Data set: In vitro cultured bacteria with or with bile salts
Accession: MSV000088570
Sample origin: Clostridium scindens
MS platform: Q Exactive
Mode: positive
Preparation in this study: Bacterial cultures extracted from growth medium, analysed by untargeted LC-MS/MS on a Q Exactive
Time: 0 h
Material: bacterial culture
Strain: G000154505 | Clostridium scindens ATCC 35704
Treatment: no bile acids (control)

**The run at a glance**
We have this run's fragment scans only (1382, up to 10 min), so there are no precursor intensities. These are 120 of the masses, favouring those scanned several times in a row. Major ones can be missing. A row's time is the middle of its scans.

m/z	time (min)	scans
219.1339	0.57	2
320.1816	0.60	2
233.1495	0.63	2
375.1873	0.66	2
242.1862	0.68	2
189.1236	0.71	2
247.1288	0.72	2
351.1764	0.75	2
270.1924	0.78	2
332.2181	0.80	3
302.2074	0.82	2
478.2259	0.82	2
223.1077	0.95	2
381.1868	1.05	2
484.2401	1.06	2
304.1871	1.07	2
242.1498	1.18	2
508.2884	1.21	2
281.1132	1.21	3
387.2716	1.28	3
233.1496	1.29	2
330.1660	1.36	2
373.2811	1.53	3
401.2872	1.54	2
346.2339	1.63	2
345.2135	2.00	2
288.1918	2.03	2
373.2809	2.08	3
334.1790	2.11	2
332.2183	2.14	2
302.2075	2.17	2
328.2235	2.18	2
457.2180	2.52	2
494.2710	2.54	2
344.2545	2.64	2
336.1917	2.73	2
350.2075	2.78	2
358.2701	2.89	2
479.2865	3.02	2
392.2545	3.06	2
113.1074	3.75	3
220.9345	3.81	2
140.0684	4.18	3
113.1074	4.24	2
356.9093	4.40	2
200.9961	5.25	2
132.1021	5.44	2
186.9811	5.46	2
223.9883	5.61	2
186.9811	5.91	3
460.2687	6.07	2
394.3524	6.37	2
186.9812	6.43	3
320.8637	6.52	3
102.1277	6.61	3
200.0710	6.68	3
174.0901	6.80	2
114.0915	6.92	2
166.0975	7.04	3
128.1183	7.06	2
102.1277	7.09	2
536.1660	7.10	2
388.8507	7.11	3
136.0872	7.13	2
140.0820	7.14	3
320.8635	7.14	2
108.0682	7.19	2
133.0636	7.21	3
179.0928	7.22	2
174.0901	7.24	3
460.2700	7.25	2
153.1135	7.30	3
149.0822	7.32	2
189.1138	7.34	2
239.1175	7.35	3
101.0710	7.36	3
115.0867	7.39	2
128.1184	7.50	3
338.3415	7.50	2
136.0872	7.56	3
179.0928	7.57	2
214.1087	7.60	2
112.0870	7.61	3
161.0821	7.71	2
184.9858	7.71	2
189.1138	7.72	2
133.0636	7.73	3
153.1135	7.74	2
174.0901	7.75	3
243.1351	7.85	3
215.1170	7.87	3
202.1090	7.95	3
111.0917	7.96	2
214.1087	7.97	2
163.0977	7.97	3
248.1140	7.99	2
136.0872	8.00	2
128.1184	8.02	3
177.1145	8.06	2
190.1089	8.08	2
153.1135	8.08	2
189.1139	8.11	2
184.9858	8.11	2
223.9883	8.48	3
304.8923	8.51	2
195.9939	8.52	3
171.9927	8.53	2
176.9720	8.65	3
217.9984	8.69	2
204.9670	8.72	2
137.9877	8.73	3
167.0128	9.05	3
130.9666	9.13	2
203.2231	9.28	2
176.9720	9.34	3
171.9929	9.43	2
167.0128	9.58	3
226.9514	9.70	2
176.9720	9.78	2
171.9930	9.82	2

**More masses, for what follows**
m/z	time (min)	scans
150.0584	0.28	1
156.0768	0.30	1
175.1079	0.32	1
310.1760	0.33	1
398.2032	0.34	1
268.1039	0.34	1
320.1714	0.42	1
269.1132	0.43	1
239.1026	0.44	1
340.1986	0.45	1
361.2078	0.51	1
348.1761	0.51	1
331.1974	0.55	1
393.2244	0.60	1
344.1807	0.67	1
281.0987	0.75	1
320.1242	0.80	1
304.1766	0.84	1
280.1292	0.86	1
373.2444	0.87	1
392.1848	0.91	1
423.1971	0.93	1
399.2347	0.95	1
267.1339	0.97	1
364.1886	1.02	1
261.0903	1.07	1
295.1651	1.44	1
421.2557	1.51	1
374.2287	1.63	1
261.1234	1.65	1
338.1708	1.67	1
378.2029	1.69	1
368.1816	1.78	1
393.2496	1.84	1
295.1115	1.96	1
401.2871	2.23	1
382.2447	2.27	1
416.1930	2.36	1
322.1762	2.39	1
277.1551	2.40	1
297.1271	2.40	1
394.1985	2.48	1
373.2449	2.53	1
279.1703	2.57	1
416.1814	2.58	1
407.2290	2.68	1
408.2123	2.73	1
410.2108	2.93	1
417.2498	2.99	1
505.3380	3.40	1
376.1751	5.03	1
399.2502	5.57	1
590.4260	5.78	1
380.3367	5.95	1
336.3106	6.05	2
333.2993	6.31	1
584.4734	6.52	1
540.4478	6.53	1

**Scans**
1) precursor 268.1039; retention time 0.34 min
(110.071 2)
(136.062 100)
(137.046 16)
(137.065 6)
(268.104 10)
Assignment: C10H13N5O4, seen as [M+H]+; assigned to Adenosine, Nc1ncnc2c1ncn2C1OC(CO)C(O)C1O. (p = 0.92).
Fragment ions:
  136.062: C5H6N5+ protonated adenine
  137.046: C5H5N4O+
  268.104: C10H14N5O4+ (precursor)
Possible structures for C10H13N5O4 [M+H]+ (probability):
  Adenosine, Nc1ncnc2c1ncn2C1OC(CO)C(O)C1O (0.92)
  something else (0.08)

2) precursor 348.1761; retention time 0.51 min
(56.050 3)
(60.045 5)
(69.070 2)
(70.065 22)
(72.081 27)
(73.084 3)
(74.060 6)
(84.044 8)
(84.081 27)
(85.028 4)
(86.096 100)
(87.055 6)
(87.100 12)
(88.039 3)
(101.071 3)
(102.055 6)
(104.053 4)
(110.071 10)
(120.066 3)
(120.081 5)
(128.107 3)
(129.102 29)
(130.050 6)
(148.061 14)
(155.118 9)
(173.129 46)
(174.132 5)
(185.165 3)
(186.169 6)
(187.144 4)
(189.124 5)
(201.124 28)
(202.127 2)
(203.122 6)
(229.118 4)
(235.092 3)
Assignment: Tentatively Ser-Leu-Glu, CC(C)CC(NC(=O)C(N)CO)C(=O)NC(CCC(=O)O)C(=O)O or a related isomer (C14H25N3O7, [M+H]+). (p = 0.51).
Fragment ions:
  60.045: C2H6NO+
  70.065: C4H8N+
  72.081: C4H10N+
  74.060: C3H8NO+
  84.044: C4H6NO+
  84.081: C5H10N+
  85.028: C4H5O2+
  86.096: C5H12N+
  87.055: C3H7N2O+
  102.055: C4H8NO2+
  110.071: C5H8N3+
  120.081: C8H10N+
  129.102: C6H13N2O+
  130.050: C5H8NO3+
  148.061: C5H10NO4+
  155.118: C8H15N2O+
  173.129: C8H17N2O2+
  187.144: C9H19N2O2+
  189.124: C8H17N2O3+
  201.124: C9H17N2O3+

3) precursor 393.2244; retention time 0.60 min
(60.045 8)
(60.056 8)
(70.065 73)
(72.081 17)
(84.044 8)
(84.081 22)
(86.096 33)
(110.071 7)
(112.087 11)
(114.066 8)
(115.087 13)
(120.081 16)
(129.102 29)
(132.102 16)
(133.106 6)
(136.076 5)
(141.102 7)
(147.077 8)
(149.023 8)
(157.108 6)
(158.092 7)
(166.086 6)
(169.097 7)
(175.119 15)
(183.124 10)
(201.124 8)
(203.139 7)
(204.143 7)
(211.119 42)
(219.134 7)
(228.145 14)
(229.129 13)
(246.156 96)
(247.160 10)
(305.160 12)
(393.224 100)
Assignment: Tentatively Ala-Arg-Phe, CC(N)C(=O)NC(CCCN=C(N)N)C(=O)NC(Cc1ccccc1)C(=O)O or a related isomer (C18H28N6O4, [M+H]+). (p = 0.52). Likely class: Polypeptides.
Fragment ions:
  60.045: C2H6NO+
  70.065: C4H8N+
  72.081: C4H10N+
  84.044: C4H6NO+
  84.081: C5H10N+
  86.096: C5H12N+
  110.071: C5H8N3+
  112.087: C5H10N3+
  114.066: C4H8N3O+
  115.087: C5H11N2O+
  120.081: C8H10N+
  129.102: C6H13N2O+
  132.102: C6H14NO2+
  136.076: C8H10NO+
  141.102: C7H13N2O+
  147.077: C5H11N2O3+
  149.023: C8H5O3+
  157.108: C6H13N4O+
  158.092: C6H12N3O2+
  166.086: C9H12NO2+
  169.097: C8H13N2O2+
  175.119: C6H15N4O2+
  183.124: C8H15N4O+
  201.124: C9H17N2O3+
  203.139: C9H19N2O3+
  211.119: C9H15N4O2+
  219.134: C9H19N2O4+
  228.145: C9H18N5O2+
  229.129: C9H17N4O3+
  246.156: C9H20N5O3+
  305.160: C15H21N4O3+
  393.224: C18H29N6O4+ (precursor)
Possible structures for C18H28N6O4 [M+H]+ (probability):
  Ala-Arg-Phe, CC(N)C(=O)NC(CCCN=C(N)N)C(=O)NC(Cc1ccccc1)C(=O)O (0.18)
  Phe-Ala-Arg, CC(NC(=O)C(N)Cc1ccccc1)C(=O)NC(CCCNC(=N)N)C(=O)O (0.12)
  something else (0.70)

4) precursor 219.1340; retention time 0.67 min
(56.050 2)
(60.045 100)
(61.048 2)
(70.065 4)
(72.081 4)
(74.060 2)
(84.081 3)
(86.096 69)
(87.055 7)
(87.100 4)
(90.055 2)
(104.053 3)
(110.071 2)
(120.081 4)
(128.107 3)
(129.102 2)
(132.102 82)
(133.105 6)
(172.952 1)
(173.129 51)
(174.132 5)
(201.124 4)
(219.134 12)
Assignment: Level 2: Serylleucine | C9H18N2O4 | [M+H]+ | CC(C)CC(NC(=O)C(N)CO)C(=O)O Alternative with the same formula: Ser-Ile (CCC(C)C(NC(=O)C(N)CO)C(=O)O).
Fragment ions:
  60.045: C2H6NO+
  70.065: C4H8N+
  72.081: C4H10N+
  86.096: C5H12N+
  87.055: C3H7N2O+
  90.055: C3H8NO2+
  128.107: C7H14NO+
  132.102: C6H14NO2+
  173.129: C8H17N2O2+
  201.124: C9H17N2O3+
  219.134: C9H19N2O4+ (precursor)

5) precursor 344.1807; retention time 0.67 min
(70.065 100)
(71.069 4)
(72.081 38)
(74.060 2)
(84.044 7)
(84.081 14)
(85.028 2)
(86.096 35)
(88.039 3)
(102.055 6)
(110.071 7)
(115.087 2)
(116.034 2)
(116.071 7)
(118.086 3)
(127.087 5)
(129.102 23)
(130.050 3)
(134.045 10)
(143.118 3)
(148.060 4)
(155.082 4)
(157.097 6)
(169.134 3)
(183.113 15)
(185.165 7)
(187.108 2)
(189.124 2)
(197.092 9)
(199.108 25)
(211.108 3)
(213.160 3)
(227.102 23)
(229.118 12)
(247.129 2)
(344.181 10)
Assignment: Likely Pro-Glu-Val, CC(C)C(NC(=O)C(CCC(=O)O)NC(=O)C1CCCN1)C(=O)O or a close isomer (C15H25N3O6, [M+H]+). (p = 0.71).
Fragment ions:
  70.065: C4H8N+
  72.081: C4H10N+
  84.044: C4H6NO+
  84.081: C5H10N+
  86.096: C5H12N+
  102.055: C4H8NO2+
  110.071: C5H8N3+
  116.071: C5H10NO2+
  127.087: C6H11N2O+
  129.102: C6H13N2O+
  134.045: C4H8NO4+
  155.082: C7H11N2O2+
  157.097: C7H13N2O2+
  183.113: C9H15N2O2+
  185.165: C10H21N2O+
  197.092: C9H13N2O3+
  199.108: C9H15N2O3+
  227.102: C10H15N2O4+
  229.118: C10H17N2O4+
  344.181: C15H26N3O6+ (precursor)

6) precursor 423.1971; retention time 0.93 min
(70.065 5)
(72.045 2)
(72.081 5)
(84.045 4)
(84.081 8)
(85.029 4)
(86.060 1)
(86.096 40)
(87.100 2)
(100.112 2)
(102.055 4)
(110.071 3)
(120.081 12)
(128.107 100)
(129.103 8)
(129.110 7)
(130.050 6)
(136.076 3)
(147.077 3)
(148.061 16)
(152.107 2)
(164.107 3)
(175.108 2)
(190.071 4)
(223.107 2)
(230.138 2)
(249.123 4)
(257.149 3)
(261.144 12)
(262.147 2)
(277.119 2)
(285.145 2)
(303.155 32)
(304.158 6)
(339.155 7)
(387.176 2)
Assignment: Tentatively N-Fructosyl isoleucylglutamate, CCC(C)C(NCC1(O)OCC(O)C(O)C1O)C(=O)NC(CCC(=O)O)C(=O)O or a related isomer (C17H30N2O10, [M+H]+). (p = 0.55).
Fragment ions:
  70.065: C4H8N+
  72.081: C4H10N+
  84.045: C4H6NO+
  84.081: C5H10N+
  85.029: C4H5O2+
  86.096: C5H12N+
  120.081: C8H10N+
  128.107: C7H14NO+
  129.103: C6H13N2O+
  130.050: C5H8NO3+
  148.061: C5H10NO4+
  261.144: C11H21N2O5+
  303.155: C13H23N2O6+
  339.155: C16H23N2O6+
Possible structures for C17H30N2O10 [M+H]+ (probability):
  N-Fructosyl isoleucylglutamate, CCC(C)C(NCC1(O)OCC(O)C(O)C1O)C(=O)NC(CCC(=O)O)C(=O)O (0.17)
  something else (0.83)

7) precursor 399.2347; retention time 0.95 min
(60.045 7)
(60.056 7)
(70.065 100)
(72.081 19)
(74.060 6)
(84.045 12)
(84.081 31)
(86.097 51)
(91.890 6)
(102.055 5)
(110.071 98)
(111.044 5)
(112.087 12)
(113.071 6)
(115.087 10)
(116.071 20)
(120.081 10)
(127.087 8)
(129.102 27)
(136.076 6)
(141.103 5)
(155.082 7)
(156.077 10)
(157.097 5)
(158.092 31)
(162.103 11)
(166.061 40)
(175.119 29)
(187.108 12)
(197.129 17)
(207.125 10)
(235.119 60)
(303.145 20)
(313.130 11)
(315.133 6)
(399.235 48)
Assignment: Tentatively Pyroglutamylisoleucylarginine, CCC(C)C(NC(=O)C1CCC(=O)N1)C(=O)NC(CCCN=C(N)N)C(=O)O or a related isomer (C17H30N6O5, [M+H]+). (p = 0.51).
Fragment ions:
  60.045: C2H6NO+
  70.065: C4H8N+
  72.081: C4H10N+
  74.060: C3H8NO+
  84.045: C4H6NO+
  84.081: C5H10N+
  86.097: C5H12N+
  102.055: C4H8NO2+
  110.071: C5H8N3+
  111.044: C6H7O2+
  112.087: C5H10N3+
  113.071: C5H9N2O+
  115.087: C5H11N2O+
  116.071: C5H10NO2+
  120.081: C8H10N+
  127.087: C6H11N2O+
  129.102: C6H13N2O+
  136.076: C8H10NO+
  141.103: C7H13N2O+
  155.082: C7H11N2O2+
  156.077: C6H10N3O2+
  157.097: C7H13N2O2+
  158.092: C6H12N3O2+
  162.103: C9H12N3+
  166.061: C7H8N3O2+
  175.119: C6H15N4O2+
  187.108: C8H15N2O3+
  197.129: C10H17N2O2+
  207.125: C10H15N4O+
  235.119: C11H15N4O2+
  303.145: C15H19N4O3+
  399.235: C17H31N6O5+ (precursor)

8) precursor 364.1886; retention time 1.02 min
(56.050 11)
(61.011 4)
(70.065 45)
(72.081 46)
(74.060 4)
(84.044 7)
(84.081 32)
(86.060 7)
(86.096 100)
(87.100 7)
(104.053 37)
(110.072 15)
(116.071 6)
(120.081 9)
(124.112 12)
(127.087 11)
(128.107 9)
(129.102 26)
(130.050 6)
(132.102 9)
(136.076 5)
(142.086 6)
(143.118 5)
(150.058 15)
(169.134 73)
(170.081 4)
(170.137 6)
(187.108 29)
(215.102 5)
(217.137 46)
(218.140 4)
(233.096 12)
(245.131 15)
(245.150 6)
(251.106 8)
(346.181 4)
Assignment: Tentatively Leu-Thr-Met, CSCCC(NC(=O)C(NC(=O)C(N)CC(C)C)C(C)O)C(=O)O or a related isomer (C15H29N3O5S, [M+H]+). (p = 0.51).
Fragment ions:
  56.050: C3H6N+
  70.065: C4H8N+
  72.081: C4H10N+
  74.060: C3H8NO+
  84.044: C4H6NO+
  84.081: C5H10N+
  86.060: C4H8NO+
  86.096: C5H12N+
  104.053: C4H10NS+
  110.072: C5H8N3+
  116.071: C5H10NO2+
  120.081: C8H10N+
  124.112: C8H14N+
  127.087: C6H11N2O+
  128.107: C7H14NO+
  129.102: C6H13N2O+
  130.050: C5H8NO3+
  132.102: C6H14NO2+
  136.076: C8H10NO+
  142.086: C7H12NO2+
  143.118: C7H15N2O+
  150.058: C5H12NO2S+
  169.134: C9H17N2O+
  187.108: C8H15N2O3+
  215.102: C9H15N2O4+
  217.137: C10H21N2OS+
  233.096: C9H17N2O3S+
  245.131: C11H21N2O2S+
  245.150: C11H21N2O4+
  251.106: C9H19N2O4S+

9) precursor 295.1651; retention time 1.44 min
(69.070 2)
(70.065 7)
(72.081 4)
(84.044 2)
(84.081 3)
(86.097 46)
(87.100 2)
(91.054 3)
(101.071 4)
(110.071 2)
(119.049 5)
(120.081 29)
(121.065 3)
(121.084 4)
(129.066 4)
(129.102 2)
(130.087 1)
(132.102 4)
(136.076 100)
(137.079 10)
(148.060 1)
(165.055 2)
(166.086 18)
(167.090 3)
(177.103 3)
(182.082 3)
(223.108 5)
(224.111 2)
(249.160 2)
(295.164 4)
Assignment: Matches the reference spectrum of H-Tyr-Leu-OH. Formula C15H22N2O4, ion [M+H]+, structure CC(C)CC(NC(=O)C(N)Cc1ccc(O)cc1)C(=O)O. No standard was run, so an isomer is possible.
Fragment ions:
  70.065: C4H8N+
  72.081: C4H10N+
  84.044: C4H6NO+
  84.081: C5H10N+
  86.097: C5H12N+
  91.054: C7H7+
  119.049: C8H7O+
  120.081: C8H10N+
  121.065: C8H9O+
  129.102: C6H13N2O+
  130.087: C6H12NO2+
  132.102: C6H14NO2+
  136.076: C8H10NO+
  166.086: C9H12NO2+
  177.103: C10H13N2O+
  249.160: C14H21N2O2+
  295.164: C15H23N2O4+ (precursor)

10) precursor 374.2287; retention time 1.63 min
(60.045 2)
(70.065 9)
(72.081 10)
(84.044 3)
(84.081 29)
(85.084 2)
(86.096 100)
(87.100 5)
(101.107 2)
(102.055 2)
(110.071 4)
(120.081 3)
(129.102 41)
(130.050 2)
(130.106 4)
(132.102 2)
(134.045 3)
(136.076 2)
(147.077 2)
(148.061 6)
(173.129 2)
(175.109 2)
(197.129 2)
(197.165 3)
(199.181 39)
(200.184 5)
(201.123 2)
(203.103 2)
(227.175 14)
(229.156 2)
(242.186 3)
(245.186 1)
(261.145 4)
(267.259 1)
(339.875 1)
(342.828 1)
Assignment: Tentatively Ile-Ile-Glu, CCC(C)C(N)C(=O)NC(C(=O)NC(CCC(=O)O)C(=O)O)C(C)CC or a related isomer (C17H31N3O6, [M+H]+). (p = 0.51).
Fragment ions:
  70.065: C4H8N+
  72.081: C4H10N+
  84.081: C5H10N+
  86.096: C5H12N+
  129.102: C6H13N2O+
  148.061: C5H10NO4+
  199.181: C11H23N2O+
  227.175: C12H23N2O2+
  261.145: C11H21N2O5+
Possible structures for C17H31N3O6 [M+H]+ (probability):
  Ile-Ile-Glu, CCC(C)C(N)C(=O)NC(C(=O)NC(CCC(=O)O)C(=O)O)C(C)CC (0.16)
  Leu-Leu-Glu, CC(C)CC(N)C(=O)NC(CC(C)C)C(=O)NC(CCC(=O)O)C(=O)O (0.10)
  Ile-Leu-Glu, CCC(C)C(N)C(=O)NC(CC(C)C)C(=O)NC(CCC(=O)O)C(=O)O (0.07)
  Leu-Ile-Glu, CCC(C)C(NC(=O)C(N)CC(C)C)C(=O)NC(CCC(=O)O)C(=O)O (0.05)
  something else (0.62)

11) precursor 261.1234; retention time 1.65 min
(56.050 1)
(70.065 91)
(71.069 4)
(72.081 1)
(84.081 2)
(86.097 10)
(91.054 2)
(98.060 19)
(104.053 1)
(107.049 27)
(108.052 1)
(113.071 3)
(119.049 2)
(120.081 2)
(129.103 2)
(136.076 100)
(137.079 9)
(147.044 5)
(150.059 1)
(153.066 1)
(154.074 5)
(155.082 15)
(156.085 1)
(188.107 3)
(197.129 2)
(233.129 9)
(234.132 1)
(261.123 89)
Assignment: [M+H]+ of cyclo(tyrosyl-prolyl) (C14H16N2O3); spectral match. O=C1NC(Cc2ccc(O)cc2)C(=O)N2CCCC12.
Fragment ions:
  70.065: C4H8N+ pyrrolinium (proline/pyrrolidine immonium)
  98.060: C5H8NO+
  107.049: C7H7O+ hydroxybenzyl
  113.071: C5H9N2O+
  119.049: C8H7O+
  136.076: C8H10NO+ tyrosine immonium
  147.044: C9H7O2+
  155.082: C7H11N2O2+
  188.107: C12H14NO+
  233.129: C13H17N2O2+
  261.123: C14H17N2O3+ (precursor)

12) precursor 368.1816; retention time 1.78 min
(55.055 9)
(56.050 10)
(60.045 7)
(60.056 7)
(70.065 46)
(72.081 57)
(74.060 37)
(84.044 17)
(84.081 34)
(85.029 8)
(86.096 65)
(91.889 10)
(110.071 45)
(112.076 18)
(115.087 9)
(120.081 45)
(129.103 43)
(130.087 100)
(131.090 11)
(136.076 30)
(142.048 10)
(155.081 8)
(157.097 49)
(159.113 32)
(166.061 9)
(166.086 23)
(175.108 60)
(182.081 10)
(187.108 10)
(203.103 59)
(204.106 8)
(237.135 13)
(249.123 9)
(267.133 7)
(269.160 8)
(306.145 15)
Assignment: Tentatively Thr-Thr-Phe, CC(O)C(N)C(=O)NC(C(=O)NC(Cc1ccccc1)C(=O)O)C(C)O or a related isomer (C17H25N3O6, [M+H]+). (p = 0.67).
Fragment ions:
  55.055: C4H7+
  56.050: C3H6N+
  60.045: C2H6NO+
  70.065: C4H8N+
  72.081: C4H10N+
  74.060: C3H8NO+
  84.044: C4H6NO+
  84.081: C5H10N+
  85.029: C4H5O2+
  86.096: C5H12N+
  110.071: C5H8N3+
  112.076: C6H10NO+
  115.087: C5H11N2O+
  120.081: C8H10N+
  129.103: C6H13N2O+
  130.087: C6H12NO2+
  136.076: C8H10NO+
  155.081: C7H11N2O2+
  157.097: C7H13N2O2+
  159.113: C7H15N2O2+
  166.061: C7H8N3O2+
  166.086: C9H12NO2+
  175.108: C7H15N2O3+
  182.081: C9H12NO3+
  187.108: C8H15N2O3+
  203.103: C8H15N2O4+
  249.123: C13H17N2O3+
  306.145: C15H20N3O4+

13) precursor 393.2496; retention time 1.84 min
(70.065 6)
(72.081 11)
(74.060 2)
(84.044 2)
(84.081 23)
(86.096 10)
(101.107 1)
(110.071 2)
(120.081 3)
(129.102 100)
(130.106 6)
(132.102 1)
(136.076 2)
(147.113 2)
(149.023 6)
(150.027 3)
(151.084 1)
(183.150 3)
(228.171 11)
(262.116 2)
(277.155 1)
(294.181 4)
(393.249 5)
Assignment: Tentatively Val-Lys-Phe, CC(C)C(N)C(=O)NC(CCCCN)C(=O)NC(Cc1ccccc1)C(=O)O or a related isomer (C20H32N4O4, [M+H]+). (p = 0.61).
Fragment ions:
  70.065: C4H8N+
  72.081: C4H10N+
  84.081: C5H10N+
  86.096: C5H12N+
  129.102: C6H13N2O+
  149.023: C8H5O3+
  228.171: C11H22N3O2+
  294.181: C15H24N3O3+
  393.249: C20H33N4O4+ (precursor)

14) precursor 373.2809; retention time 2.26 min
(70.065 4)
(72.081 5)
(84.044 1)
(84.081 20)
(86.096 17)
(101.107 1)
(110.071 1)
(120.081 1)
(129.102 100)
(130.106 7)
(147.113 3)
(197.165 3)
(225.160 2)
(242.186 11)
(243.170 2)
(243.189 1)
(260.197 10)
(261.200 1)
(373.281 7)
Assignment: Tentatively Lys-Ile-Leu, CCC(C)C(NC(=O)C(N)CCCCN)C(=O)NC(CC(C)C)C(=O)O or a related isomer (C18H36N4O4, [M+H]+). (p = 0.52).
Fragment ions:
  72.081: C4H10N+
  84.081: C5H10N+
  86.096: C5H12N+
  129.102: C6H13N2O+
  242.186: C12H24N3O2+
  260.197: C12H26N3O3+
  373.281: C18H37N4O4+ (precursor)

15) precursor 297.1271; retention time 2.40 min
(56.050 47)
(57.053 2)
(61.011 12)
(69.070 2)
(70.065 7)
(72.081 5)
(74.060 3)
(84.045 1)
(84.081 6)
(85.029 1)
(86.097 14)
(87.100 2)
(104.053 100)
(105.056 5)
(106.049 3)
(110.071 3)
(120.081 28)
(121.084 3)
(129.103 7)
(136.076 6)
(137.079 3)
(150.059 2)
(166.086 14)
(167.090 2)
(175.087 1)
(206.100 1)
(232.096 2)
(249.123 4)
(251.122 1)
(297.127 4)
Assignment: Putatively H-Met-Phe-OH (C14H20N2O3S, [M+H]+): CSCCC(N)C(=O)NC(Cc1ccccc1)C(=O)O.
Fragment ions:
  56.050: C3H6N+
  61.011: C2H5S+
  70.065: C4H8N+
  72.081: C4H10N+
  74.060: C3H8NO+
  84.045: C4H6NO+
  84.081: C5H10N+
  86.097: C5H12N+
  104.053: C4H10NS+
  120.081: C8H10N+ phenylalanine immonium
  166.086: C9H12NO2+
  175.087: C10H11N2O+
  206.100: C12H16NS+
  232.096: C13H14NO3+
  249.123: C13H17N2O3+
  251.122: C13H19N2OS+
  297.127: C14H21N2O3S+ (precursor)

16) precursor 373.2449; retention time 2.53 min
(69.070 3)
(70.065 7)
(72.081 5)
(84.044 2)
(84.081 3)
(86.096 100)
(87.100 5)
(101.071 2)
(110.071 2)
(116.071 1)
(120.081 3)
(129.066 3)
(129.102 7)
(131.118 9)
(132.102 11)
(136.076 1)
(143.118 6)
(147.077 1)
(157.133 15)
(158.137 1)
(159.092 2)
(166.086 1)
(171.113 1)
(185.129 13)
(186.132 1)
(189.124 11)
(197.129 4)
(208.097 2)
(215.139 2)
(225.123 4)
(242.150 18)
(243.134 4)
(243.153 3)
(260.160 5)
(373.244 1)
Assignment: Tentatively Gln-Leu-Ile, CCC(C)C(NC(=O)C(CC(C)C)NC(=O)C(N)CCC(N)=O)C(=O)O or a related isomer (C17H32N4O5, [M+H]+). (p = 0.51).
Fragment ions:
  70.065: C4H8N+
  72.081: C4H10N+
  86.096: C5H12N+
  129.102: C6H13N2O+
  131.118: C6H15N2O+
  132.102: C6H14NO2+
  143.118: C7H15N2O+
  157.133: C8H17N2O+
  185.129: C9H17N2O2+
  189.124: C8H17N2O3+
  225.123: C11H17N2O3+
  242.150: C11H20N3O3+
  243.134: C11H19N2O4+
  260.160: C11H22N3O4+
  373.244: C17H33N4O5+ (precursor)

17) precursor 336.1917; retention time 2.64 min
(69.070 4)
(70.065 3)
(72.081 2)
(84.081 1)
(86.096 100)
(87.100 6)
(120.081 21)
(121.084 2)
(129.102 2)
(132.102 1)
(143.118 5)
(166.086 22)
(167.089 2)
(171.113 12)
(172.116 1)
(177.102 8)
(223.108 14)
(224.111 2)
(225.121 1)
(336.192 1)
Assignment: Tentatively Ile-Gly-Phe, CCC(C)C(N)C(=O)NCC(=O)NC(Cc1ccccc1)C(=O)O or a related isomer (C17H25N3O4, [M+H]+). (p = 0.61).
Fragment ions:
  69.070: C5H9+
  86.096: C5H12N+
  120.081: C8H10N+
  143.118: C7H15N2O+
  166.086: C9H12NO2+
  171.113: C8H15N2O2+
  177.102: C10H13N2O+
  223.108: C11H15N2O3+
  336.192: C17H26N3O4+ (precursor)

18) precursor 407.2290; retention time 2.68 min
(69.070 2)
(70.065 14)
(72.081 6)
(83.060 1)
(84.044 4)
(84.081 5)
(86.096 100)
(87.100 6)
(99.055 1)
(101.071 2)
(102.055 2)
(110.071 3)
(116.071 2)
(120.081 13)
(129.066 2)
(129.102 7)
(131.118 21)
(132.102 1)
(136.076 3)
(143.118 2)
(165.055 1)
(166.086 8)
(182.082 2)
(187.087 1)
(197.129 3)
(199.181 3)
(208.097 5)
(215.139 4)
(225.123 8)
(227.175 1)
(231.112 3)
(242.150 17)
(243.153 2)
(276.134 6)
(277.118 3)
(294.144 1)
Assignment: Tentatively Leu-Gln-Phe, CC(C)CC(N)C(=O)NC(CCC(N)=O)C(=O)NC(Cc1ccccc1)C(=O)O or a related isomer (C20H30N4O5, [M+H]+). (p = 0.52).
Fragment ions:
  70.065: C4H8N+
  72.081: C4H10N+
  84.081: C5H10N+
  86.096: C5H12N+
  120.081: C8H10N+
  129.102: C6H13N2O+
  131.118: C6H15N2O+
  166.086: C9H12NO2+
  208.097: C11H14NO3+
  225.123: C11H17N2O3+
  242.150: C11H20N3O3+
  276.134: C14H18N3O3+

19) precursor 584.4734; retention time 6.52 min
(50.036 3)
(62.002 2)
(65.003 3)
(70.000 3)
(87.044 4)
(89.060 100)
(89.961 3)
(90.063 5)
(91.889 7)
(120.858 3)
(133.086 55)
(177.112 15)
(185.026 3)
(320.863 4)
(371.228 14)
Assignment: Tentatively CCCCCCCCCCCCCCOCCOCCOCCOCCOCCOCCOCCOCCO or a related isomer (C30H62O9, [M+NH4]+). (p = 0.59).
Fragment ions:
  89.060: C4H9O2+
  133.086: C6H13O3+
  177.112: C8H17O4+
  371.228: C16H35O9+

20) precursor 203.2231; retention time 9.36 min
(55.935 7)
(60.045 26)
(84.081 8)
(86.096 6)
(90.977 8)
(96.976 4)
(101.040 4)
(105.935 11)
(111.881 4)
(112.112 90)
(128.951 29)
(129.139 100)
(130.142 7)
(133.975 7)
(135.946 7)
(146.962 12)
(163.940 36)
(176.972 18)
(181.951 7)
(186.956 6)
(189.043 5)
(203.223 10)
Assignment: [M+H]+ of C10H26N4, probably Spermine, NCCCNCCCCNCCCN. Some main peaks are unassigned, so the spectrum may be mixed.

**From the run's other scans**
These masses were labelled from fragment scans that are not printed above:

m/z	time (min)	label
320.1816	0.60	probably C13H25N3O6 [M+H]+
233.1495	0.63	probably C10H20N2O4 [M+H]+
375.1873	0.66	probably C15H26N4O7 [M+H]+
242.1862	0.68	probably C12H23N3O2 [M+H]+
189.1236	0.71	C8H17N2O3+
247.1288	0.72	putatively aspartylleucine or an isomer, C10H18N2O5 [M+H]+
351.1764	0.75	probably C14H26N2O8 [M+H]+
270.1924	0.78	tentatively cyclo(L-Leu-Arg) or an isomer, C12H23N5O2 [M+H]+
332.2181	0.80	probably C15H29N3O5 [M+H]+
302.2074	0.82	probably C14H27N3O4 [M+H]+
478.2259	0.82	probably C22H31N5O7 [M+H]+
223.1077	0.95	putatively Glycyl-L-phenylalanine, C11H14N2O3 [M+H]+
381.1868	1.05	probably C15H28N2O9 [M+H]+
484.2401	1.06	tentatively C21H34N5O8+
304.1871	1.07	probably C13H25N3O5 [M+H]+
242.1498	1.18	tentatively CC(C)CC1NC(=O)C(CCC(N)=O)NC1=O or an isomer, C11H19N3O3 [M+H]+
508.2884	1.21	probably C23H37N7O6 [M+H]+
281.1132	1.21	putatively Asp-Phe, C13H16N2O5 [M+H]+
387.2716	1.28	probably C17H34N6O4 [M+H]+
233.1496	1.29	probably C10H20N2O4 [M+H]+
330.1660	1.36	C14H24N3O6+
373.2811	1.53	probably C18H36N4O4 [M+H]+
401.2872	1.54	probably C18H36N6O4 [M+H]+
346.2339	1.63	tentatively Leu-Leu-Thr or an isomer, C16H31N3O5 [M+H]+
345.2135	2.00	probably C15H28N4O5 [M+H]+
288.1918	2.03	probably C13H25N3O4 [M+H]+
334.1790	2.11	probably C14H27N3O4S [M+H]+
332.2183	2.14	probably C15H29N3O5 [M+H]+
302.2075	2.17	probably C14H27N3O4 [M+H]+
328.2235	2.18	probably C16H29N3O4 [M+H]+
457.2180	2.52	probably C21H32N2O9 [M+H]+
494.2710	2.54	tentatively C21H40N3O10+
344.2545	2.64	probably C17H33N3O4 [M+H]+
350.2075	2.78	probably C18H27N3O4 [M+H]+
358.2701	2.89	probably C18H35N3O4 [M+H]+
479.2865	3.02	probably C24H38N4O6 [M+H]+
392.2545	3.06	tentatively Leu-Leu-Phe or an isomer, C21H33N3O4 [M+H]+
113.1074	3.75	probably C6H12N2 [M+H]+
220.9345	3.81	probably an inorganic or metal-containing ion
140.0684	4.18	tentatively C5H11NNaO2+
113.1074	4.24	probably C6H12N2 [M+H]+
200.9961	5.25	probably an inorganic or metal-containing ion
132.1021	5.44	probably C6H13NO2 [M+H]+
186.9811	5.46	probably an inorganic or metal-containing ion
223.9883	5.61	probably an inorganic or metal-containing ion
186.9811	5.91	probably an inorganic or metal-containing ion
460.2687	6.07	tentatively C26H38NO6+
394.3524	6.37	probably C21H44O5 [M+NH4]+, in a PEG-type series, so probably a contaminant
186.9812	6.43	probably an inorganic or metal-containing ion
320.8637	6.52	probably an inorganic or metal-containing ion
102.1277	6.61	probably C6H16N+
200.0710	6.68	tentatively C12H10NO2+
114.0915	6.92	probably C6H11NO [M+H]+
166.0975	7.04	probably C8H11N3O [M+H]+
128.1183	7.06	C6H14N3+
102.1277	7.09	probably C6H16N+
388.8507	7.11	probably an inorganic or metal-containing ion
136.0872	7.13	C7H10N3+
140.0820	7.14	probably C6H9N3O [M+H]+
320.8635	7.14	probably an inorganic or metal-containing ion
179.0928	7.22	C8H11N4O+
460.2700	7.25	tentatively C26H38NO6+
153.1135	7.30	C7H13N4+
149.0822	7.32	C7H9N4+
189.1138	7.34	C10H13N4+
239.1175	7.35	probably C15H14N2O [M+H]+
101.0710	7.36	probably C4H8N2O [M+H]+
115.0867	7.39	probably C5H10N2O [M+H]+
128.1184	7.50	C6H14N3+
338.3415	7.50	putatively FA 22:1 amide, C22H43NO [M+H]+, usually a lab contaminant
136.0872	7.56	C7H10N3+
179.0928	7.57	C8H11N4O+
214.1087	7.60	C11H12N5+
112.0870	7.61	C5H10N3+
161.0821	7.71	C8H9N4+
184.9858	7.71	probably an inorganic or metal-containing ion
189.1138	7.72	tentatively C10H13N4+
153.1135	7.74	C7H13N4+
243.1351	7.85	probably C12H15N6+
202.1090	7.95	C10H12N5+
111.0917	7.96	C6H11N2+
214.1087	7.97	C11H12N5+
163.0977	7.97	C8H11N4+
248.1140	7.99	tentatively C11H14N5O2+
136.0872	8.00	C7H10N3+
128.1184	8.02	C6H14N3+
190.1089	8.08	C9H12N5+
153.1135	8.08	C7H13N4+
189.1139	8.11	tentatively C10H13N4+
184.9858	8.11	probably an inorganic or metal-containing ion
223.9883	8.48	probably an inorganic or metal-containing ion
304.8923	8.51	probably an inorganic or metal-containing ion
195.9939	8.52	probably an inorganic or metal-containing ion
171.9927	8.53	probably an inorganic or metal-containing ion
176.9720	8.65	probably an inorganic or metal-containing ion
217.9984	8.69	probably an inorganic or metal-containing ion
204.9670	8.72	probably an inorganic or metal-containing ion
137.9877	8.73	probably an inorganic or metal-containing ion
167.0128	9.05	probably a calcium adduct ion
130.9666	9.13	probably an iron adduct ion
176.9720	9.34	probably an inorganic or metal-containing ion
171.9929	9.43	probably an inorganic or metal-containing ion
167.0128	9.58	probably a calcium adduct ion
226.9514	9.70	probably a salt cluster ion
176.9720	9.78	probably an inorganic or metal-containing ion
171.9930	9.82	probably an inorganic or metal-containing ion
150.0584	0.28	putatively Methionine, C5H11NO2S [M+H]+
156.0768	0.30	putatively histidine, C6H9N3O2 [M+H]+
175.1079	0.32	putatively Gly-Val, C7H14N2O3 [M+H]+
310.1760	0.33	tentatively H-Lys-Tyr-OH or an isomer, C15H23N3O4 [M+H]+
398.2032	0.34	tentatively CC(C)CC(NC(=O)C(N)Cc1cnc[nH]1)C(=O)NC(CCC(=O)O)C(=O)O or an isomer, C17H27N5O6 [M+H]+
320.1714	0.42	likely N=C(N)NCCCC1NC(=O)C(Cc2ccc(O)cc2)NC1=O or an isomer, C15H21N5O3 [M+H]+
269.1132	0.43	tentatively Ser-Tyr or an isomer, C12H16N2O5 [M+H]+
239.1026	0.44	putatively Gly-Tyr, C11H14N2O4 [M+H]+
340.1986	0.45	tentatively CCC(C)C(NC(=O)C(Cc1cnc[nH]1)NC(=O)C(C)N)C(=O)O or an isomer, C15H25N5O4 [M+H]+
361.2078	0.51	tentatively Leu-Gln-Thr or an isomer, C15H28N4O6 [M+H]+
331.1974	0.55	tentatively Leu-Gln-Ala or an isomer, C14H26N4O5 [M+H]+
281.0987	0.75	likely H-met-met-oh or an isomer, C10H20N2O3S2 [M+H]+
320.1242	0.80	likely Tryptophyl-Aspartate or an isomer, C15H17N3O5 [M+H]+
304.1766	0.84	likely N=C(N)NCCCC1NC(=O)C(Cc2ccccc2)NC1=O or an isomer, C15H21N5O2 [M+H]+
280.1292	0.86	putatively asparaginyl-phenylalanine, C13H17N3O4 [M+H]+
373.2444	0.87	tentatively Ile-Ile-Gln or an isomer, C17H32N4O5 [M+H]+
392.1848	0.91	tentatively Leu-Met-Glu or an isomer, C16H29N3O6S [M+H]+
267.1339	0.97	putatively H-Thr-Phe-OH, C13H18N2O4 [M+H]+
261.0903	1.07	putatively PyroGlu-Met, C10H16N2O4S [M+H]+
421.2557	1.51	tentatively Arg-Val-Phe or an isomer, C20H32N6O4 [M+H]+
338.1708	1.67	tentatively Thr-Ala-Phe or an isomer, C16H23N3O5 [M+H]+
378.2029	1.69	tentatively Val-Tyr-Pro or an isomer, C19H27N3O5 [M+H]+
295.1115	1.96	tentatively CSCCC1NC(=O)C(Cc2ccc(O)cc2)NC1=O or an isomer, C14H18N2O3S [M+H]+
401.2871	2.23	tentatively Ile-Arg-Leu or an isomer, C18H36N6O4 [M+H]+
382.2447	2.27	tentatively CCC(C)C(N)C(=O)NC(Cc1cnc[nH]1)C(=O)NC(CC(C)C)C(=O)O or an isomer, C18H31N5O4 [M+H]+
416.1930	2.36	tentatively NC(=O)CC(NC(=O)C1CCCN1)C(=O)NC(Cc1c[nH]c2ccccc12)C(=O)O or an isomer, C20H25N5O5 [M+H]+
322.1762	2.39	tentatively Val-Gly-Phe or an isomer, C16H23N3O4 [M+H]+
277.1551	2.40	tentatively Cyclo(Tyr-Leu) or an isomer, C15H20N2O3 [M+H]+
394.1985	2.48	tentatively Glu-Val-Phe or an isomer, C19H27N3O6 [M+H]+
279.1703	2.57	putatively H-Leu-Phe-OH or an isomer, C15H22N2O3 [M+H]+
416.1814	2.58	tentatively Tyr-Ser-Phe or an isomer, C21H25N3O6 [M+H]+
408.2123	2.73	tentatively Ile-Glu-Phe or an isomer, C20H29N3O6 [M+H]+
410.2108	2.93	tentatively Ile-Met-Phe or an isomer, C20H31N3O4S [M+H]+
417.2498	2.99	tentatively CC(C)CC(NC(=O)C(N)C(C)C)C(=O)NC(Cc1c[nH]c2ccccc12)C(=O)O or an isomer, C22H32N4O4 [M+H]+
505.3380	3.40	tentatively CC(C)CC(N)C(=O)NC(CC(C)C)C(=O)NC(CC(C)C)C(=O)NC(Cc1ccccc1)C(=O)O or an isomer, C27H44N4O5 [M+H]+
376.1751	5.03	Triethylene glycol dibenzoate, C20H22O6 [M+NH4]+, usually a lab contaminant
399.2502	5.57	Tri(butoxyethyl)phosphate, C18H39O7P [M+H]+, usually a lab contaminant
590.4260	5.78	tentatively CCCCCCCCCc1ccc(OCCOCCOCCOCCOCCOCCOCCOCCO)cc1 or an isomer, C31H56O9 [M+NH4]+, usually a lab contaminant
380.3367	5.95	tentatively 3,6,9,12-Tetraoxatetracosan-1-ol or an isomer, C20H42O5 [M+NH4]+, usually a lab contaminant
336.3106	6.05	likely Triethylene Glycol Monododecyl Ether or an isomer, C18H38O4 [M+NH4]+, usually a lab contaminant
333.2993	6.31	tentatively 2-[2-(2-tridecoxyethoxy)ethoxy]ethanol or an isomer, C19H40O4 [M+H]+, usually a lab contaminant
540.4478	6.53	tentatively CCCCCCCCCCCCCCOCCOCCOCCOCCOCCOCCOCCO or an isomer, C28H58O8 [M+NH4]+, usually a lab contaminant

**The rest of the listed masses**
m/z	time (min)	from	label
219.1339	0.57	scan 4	putatively Serylleucine or an isomer, C9H18N2O4 [M+H]+
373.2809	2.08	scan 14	tentatively Lys-Ile-Leu or an isomer, C18H36N4O4 [M+H]+
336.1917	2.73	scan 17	tentatively Ile-Gly-Phe or an isomer, C17H25N3O4 [M+H]+
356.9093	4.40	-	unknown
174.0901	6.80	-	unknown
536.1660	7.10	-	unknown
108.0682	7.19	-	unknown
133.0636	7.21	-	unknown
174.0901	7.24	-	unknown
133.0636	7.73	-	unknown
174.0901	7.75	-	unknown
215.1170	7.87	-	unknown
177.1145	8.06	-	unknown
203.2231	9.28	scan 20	likely Spermine, C10H26N4 [M+H]+ (the spectrum may be mixed)
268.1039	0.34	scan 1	Adenosine, C10H13N5O4 [M+H]+
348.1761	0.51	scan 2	tentatively Ser-Leu-Glu or an isomer, C14H25N3O7 [M+H]+
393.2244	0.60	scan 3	tentatively Ala-Arg-Phe or an isomer, C18H28N6O4 [M+H]+
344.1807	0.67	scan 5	likely Pro-Glu-Val or an isomer, C15H25N3O6 [M+H]+
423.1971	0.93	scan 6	tentatively N-Fructosyl isoleucylglutamate or an isomer, C17H30N2O10 [M+H]+
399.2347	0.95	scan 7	tentatively Pyroglutamylisoleucylarginine or an isomer, C17H30N6O5 [M+H]+
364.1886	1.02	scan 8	tentatively Leu-Thr-Met or an isomer, C15H29N3O5S [M+H]+
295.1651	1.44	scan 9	putatively H-Tyr-Leu-OH or an isomer, C15H22N2O4 [M+H]+
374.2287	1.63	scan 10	tentatively Ile-Ile-Glu or an isomer, C17H31N3O6 [M+H]+
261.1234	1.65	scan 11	putatively cyclo(tyrosyl-prolyl), C14H16N2O3 [M+H]+
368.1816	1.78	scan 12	tentatively Thr-Thr-Phe or an isomer, C17H25N3O6 [M+H]+
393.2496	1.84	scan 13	tentatively Val-Lys-Phe or an isomer, C20H32N4O4 [M+H]+
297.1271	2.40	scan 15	putatively H-Met-Phe-OH, C14H20N2O3S [M+H]+
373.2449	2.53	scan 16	tentatively Gln-Leu-Ile or an isomer, C17H32N4O5 [M+H]+
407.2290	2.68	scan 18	tentatively Leu-Gln-Phe or an isomer, C20H30N4O5 [M+H]+
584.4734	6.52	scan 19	tentatively CCCCCCCCCCCCCCOCCOCCOCCOCCOCCOCCOCCOCCO or an isomer, C30H62O9 [M+NH4]+, usually a lab contaminant

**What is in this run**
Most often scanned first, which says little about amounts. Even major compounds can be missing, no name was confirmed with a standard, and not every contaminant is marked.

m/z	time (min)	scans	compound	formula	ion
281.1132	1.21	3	putatively Asp-Phe	C13H16N2O5	[M+H]+
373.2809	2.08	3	tentatively Lys-Ile-Leu or an isomer	C18H36N4O4	[M+H]+
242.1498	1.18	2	tentatively CC(C)CC1NC(=O)C(CCC(N)=O)NC1=O or an isomer	C11H19N3O3	[M+H]+
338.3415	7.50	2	putatively FA 22:1 amide, usually a lab contaminant	C22H43NO	[M+H]+
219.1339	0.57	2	putatively Serylleucine or an isomer	C9H18N2O4	[M+H]+
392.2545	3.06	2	tentatively Leu-Leu-Phe or an isomer	C21H33N3O4	[M+H]+
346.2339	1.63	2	tentatively Leu-Leu-Thr or an isomer	C16H31N3O5	[M+H]+
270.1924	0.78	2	tentatively cyclo(L-Leu-Arg) or an isomer	C12H23N5O2	[M+H]+
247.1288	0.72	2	putatively aspartylleucine or an isomer	C10H18N2O5	[M+H]+
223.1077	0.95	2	putatively Glycyl-L-phenylalanine	C11H14N2O3	[M+H]+
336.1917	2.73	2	tentatively Ile-Gly-Phe or an isomer	C17H25N3O4	[M+H]+
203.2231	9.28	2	likely Spermine (the spectrum may be mixed)	C10H26N4	[M+H]+
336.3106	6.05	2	likely Triethylene Glycol Monododecyl Ether or an isomer, usually a lab contaminant	C18H38O4	[M+NH4]+
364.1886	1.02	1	tentatively Leu-Thr-Met or an isomer	C15H29N3O5S	[M+H]+
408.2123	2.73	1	tentatively Ile-Glu-Phe or an isomer	C20H29N3O6	[M+H]+
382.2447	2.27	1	tentatively CCC(C)C(N)C(=O)NC(Cc1cnc[nH]1)C(=O)NC(CC(C)C)C(=O)O or an isomer	C18H31N5O4	[M+H]+
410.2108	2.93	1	tentatively Ile-Met-Phe or an isomer	C20H31N3O4S	[M+H]+
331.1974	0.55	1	tentatively Leu-Gln-Ala or an isomer	C14H26N4O5	[M+H]+
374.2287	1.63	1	tentatively Ile-Ile-Glu or an isomer	C17H31N3O6	[M+H]+
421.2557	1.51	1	tentatively Arg-Val-Phe or an isomer	C20H32N6O4	[M+H]+
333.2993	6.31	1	tentatively 2-[2-(2-tridecoxyethoxy)ethoxy]ethanol or an isomer, usually a lab contaminant	C19H40O4	[M+H]+
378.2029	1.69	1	tentatively Val-Tyr-Pro or an isomer	C19H27N3O5	[M+H]+
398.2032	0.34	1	tentatively CC(C)CC(NC(=O)C(N)Cc1cnc[nH]1)C(=O)NC(CCC(=O)O)C(=O)O or an isomer	C17H27N5O6	[M+H]+
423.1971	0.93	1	tentatively N-Fructosyl isoleucylglutamate or an isomer	C17H30N2O10	[M+H]+
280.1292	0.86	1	putatively asparaginyl-phenylalanine	C13H17N3O4	[M+H]+
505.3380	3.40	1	tentatively CC(C)CC(N)C(=O)NC(CC(C)C)C(=O)NC(CC(C)C)C(=O)NC(Cc1ccccc1)C(=O)O or an isomer	C27H44N4O5	[M+H]+
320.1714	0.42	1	likely N=C(N)NCCCC1NC(=O)C(Cc2ccc(O)cc2)NC1=O or an isomer	C15H21N5O3	[M+H]+
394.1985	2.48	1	tentatively Glu-Val-Phe or an isomer	C19H27N3O6	[M+H]+
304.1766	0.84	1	likely N=C(N)NCCCC1NC(=O)C(Cc2ccccc2)NC1=O or an isomer	C15H21N5O2	[M+H]+
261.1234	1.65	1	putatively cyclo(tyrosyl-prolyl)	C14H16N2O3	[M+H]+
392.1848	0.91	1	tentatively Leu-Met-Glu or an isomer	C16H29N3O6S	[M+H]+
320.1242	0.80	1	likely Tryptophyl-Aspartate or an isomer	C15H17N3O5	[M+H]+
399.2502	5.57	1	Tri(butoxyethyl)phosphate, usually a lab contaminant	C18H39O7P	[M+H]+
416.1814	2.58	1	tentatively Tyr-Ser-Phe or an isomer	C21H25N3O6	[M+H]+
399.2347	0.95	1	tentatively Pyroglutamylisoleucylarginine or an isomer	C17H30N6O5	[M+H]+
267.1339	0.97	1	putatively H-Thr-Phe-OH	C13H18N2O4	[M+H]+
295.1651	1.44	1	putatively H-Tyr-Leu-OH or an isomer	C15H22N2O4	[M+H]+
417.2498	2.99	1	tentatively CC(C)CC(NC(=O)C(N)C(C)C)C(=O)NC(Cc1c[nH]c2ccccc12)C(=O)O or an isomer	C22H32N4O4	[M+H]+
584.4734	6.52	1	tentatively CCCCCCCCCCCCCCOCCOCCOCCOCCOCCOCCOCCOCCO or an isomer, usually a lab contaminant	C30H62O9	[M+NH4]+
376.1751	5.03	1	Triethylene glycol dibenzoate, usually a lab contaminant	C20H22O6	[M+NH4]+
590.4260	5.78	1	tentatively CCCCCCCCCc1ccc(OCCOCCOCCOCCOCCOCCOCCOCCO)cc1 or an isomer, usually a lab contaminant	C31H56O9	[M+NH4]+
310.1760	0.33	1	tentatively H-Lys-Tyr-OH or an isomer	C15H23N3O4	[M+H]+
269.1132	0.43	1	tentatively Ser-Tyr or an isomer	C12H16N2O5	[M+H]+
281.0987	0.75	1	likely H-met-met-oh or an isomer	C10H20N2O3S2	[M+H]+
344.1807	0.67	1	likely Pro-Glu-Val or an isomer	C15H25N3O6	[M+H]+
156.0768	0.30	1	putatively histidine	C6H9N3O2	[M+H]+
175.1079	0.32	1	putatively Gly-Val	C7H14N2O3	[M+H]+
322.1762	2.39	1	tentatively Val-Gly-Phe or an isomer	C16H23N3O4	[M+H]+
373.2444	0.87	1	tentatively Ile-Ile-Gln or an isomer	C17H32N4O5	[M+H]+
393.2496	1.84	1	tentatively Val-Lys-Phe or an isomer	C20H32N4O4	[M+H]+
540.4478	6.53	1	tentatively CCCCCCCCCCCCCCOCCOCCOCCOCCOCCOCCOCCO or an isomer, usually a lab contaminant	C28H58O8	[M+NH4]+
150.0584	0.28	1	putatively Methionine	C5H11NO2S	[M+H]+
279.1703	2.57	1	putatively H-Leu-Phe-OH or an isomer	C15H22N2O3	[M+H]+
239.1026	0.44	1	putatively Gly-Tyr	C11H14N2O4	[M+H]+
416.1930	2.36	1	tentatively NC(=O)CC(NC(=O)C1CCCN1)C(=O)NC(Cc1c[nH]c2ccccc12)C(=O)O or an isomer	C20H25N5O5	[M+H]+
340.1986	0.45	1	tentatively CCC(C)C(NC(=O)C(Cc1cnc[nH]1)NC(=O)C(C)N)C(=O)O or an isomer	C15H25N5O4	[M+H]+
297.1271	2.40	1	putatively H-Met-Phe-OH	C14H20N2O3S	[M+H]+
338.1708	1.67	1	tentatively Thr-Ala-Phe or an isomer	C16H23N3O5	[M+H]+
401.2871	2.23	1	tentatively Ile-Arg-Leu or an isomer	C18H36N6O4	[M+H]+
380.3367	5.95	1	tentatively 3,6,9,12-Tetraoxatetracosan-1-ol or an isomer, usually a lab contaminant	C20H42O5	[M+NH4]+
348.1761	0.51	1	tentatively Ser-Leu-Glu or an isomer	C14H25N3O7	[M+H]+
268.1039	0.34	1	Adenosine	C10H13N5O4	[M+H]+
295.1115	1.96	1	tentatively CSCCC1NC(=O)C(Cc2ccc(O)cc2)NC1=O or an isomer	C14H18N2O3S	[M+H]+
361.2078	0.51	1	tentatively Leu-Gln-Thr or an isomer	C15H28N4O6	[M+H]+
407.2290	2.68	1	tentatively Leu-Gln-Phe or an isomer	C20H30N4O5	[M+H]+
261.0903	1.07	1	putatively PyroGlu-Met	C10H16N2O4S	[M+H]+
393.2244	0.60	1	tentatively Ala-Arg-Phe or an isomer	C18H28N6O4	[M+H]+
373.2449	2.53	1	tentatively Gln-Leu-Ile or an isomer	C17H32N4O5	[M+H]+
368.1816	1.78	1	tentatively Thr-Thr-Phe or an isomer	C17H25N3O6	[M+H]+
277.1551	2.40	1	tentatively Cyclo(Tyr-Leu) or an isomer	C15H20N2O3	[M+H]+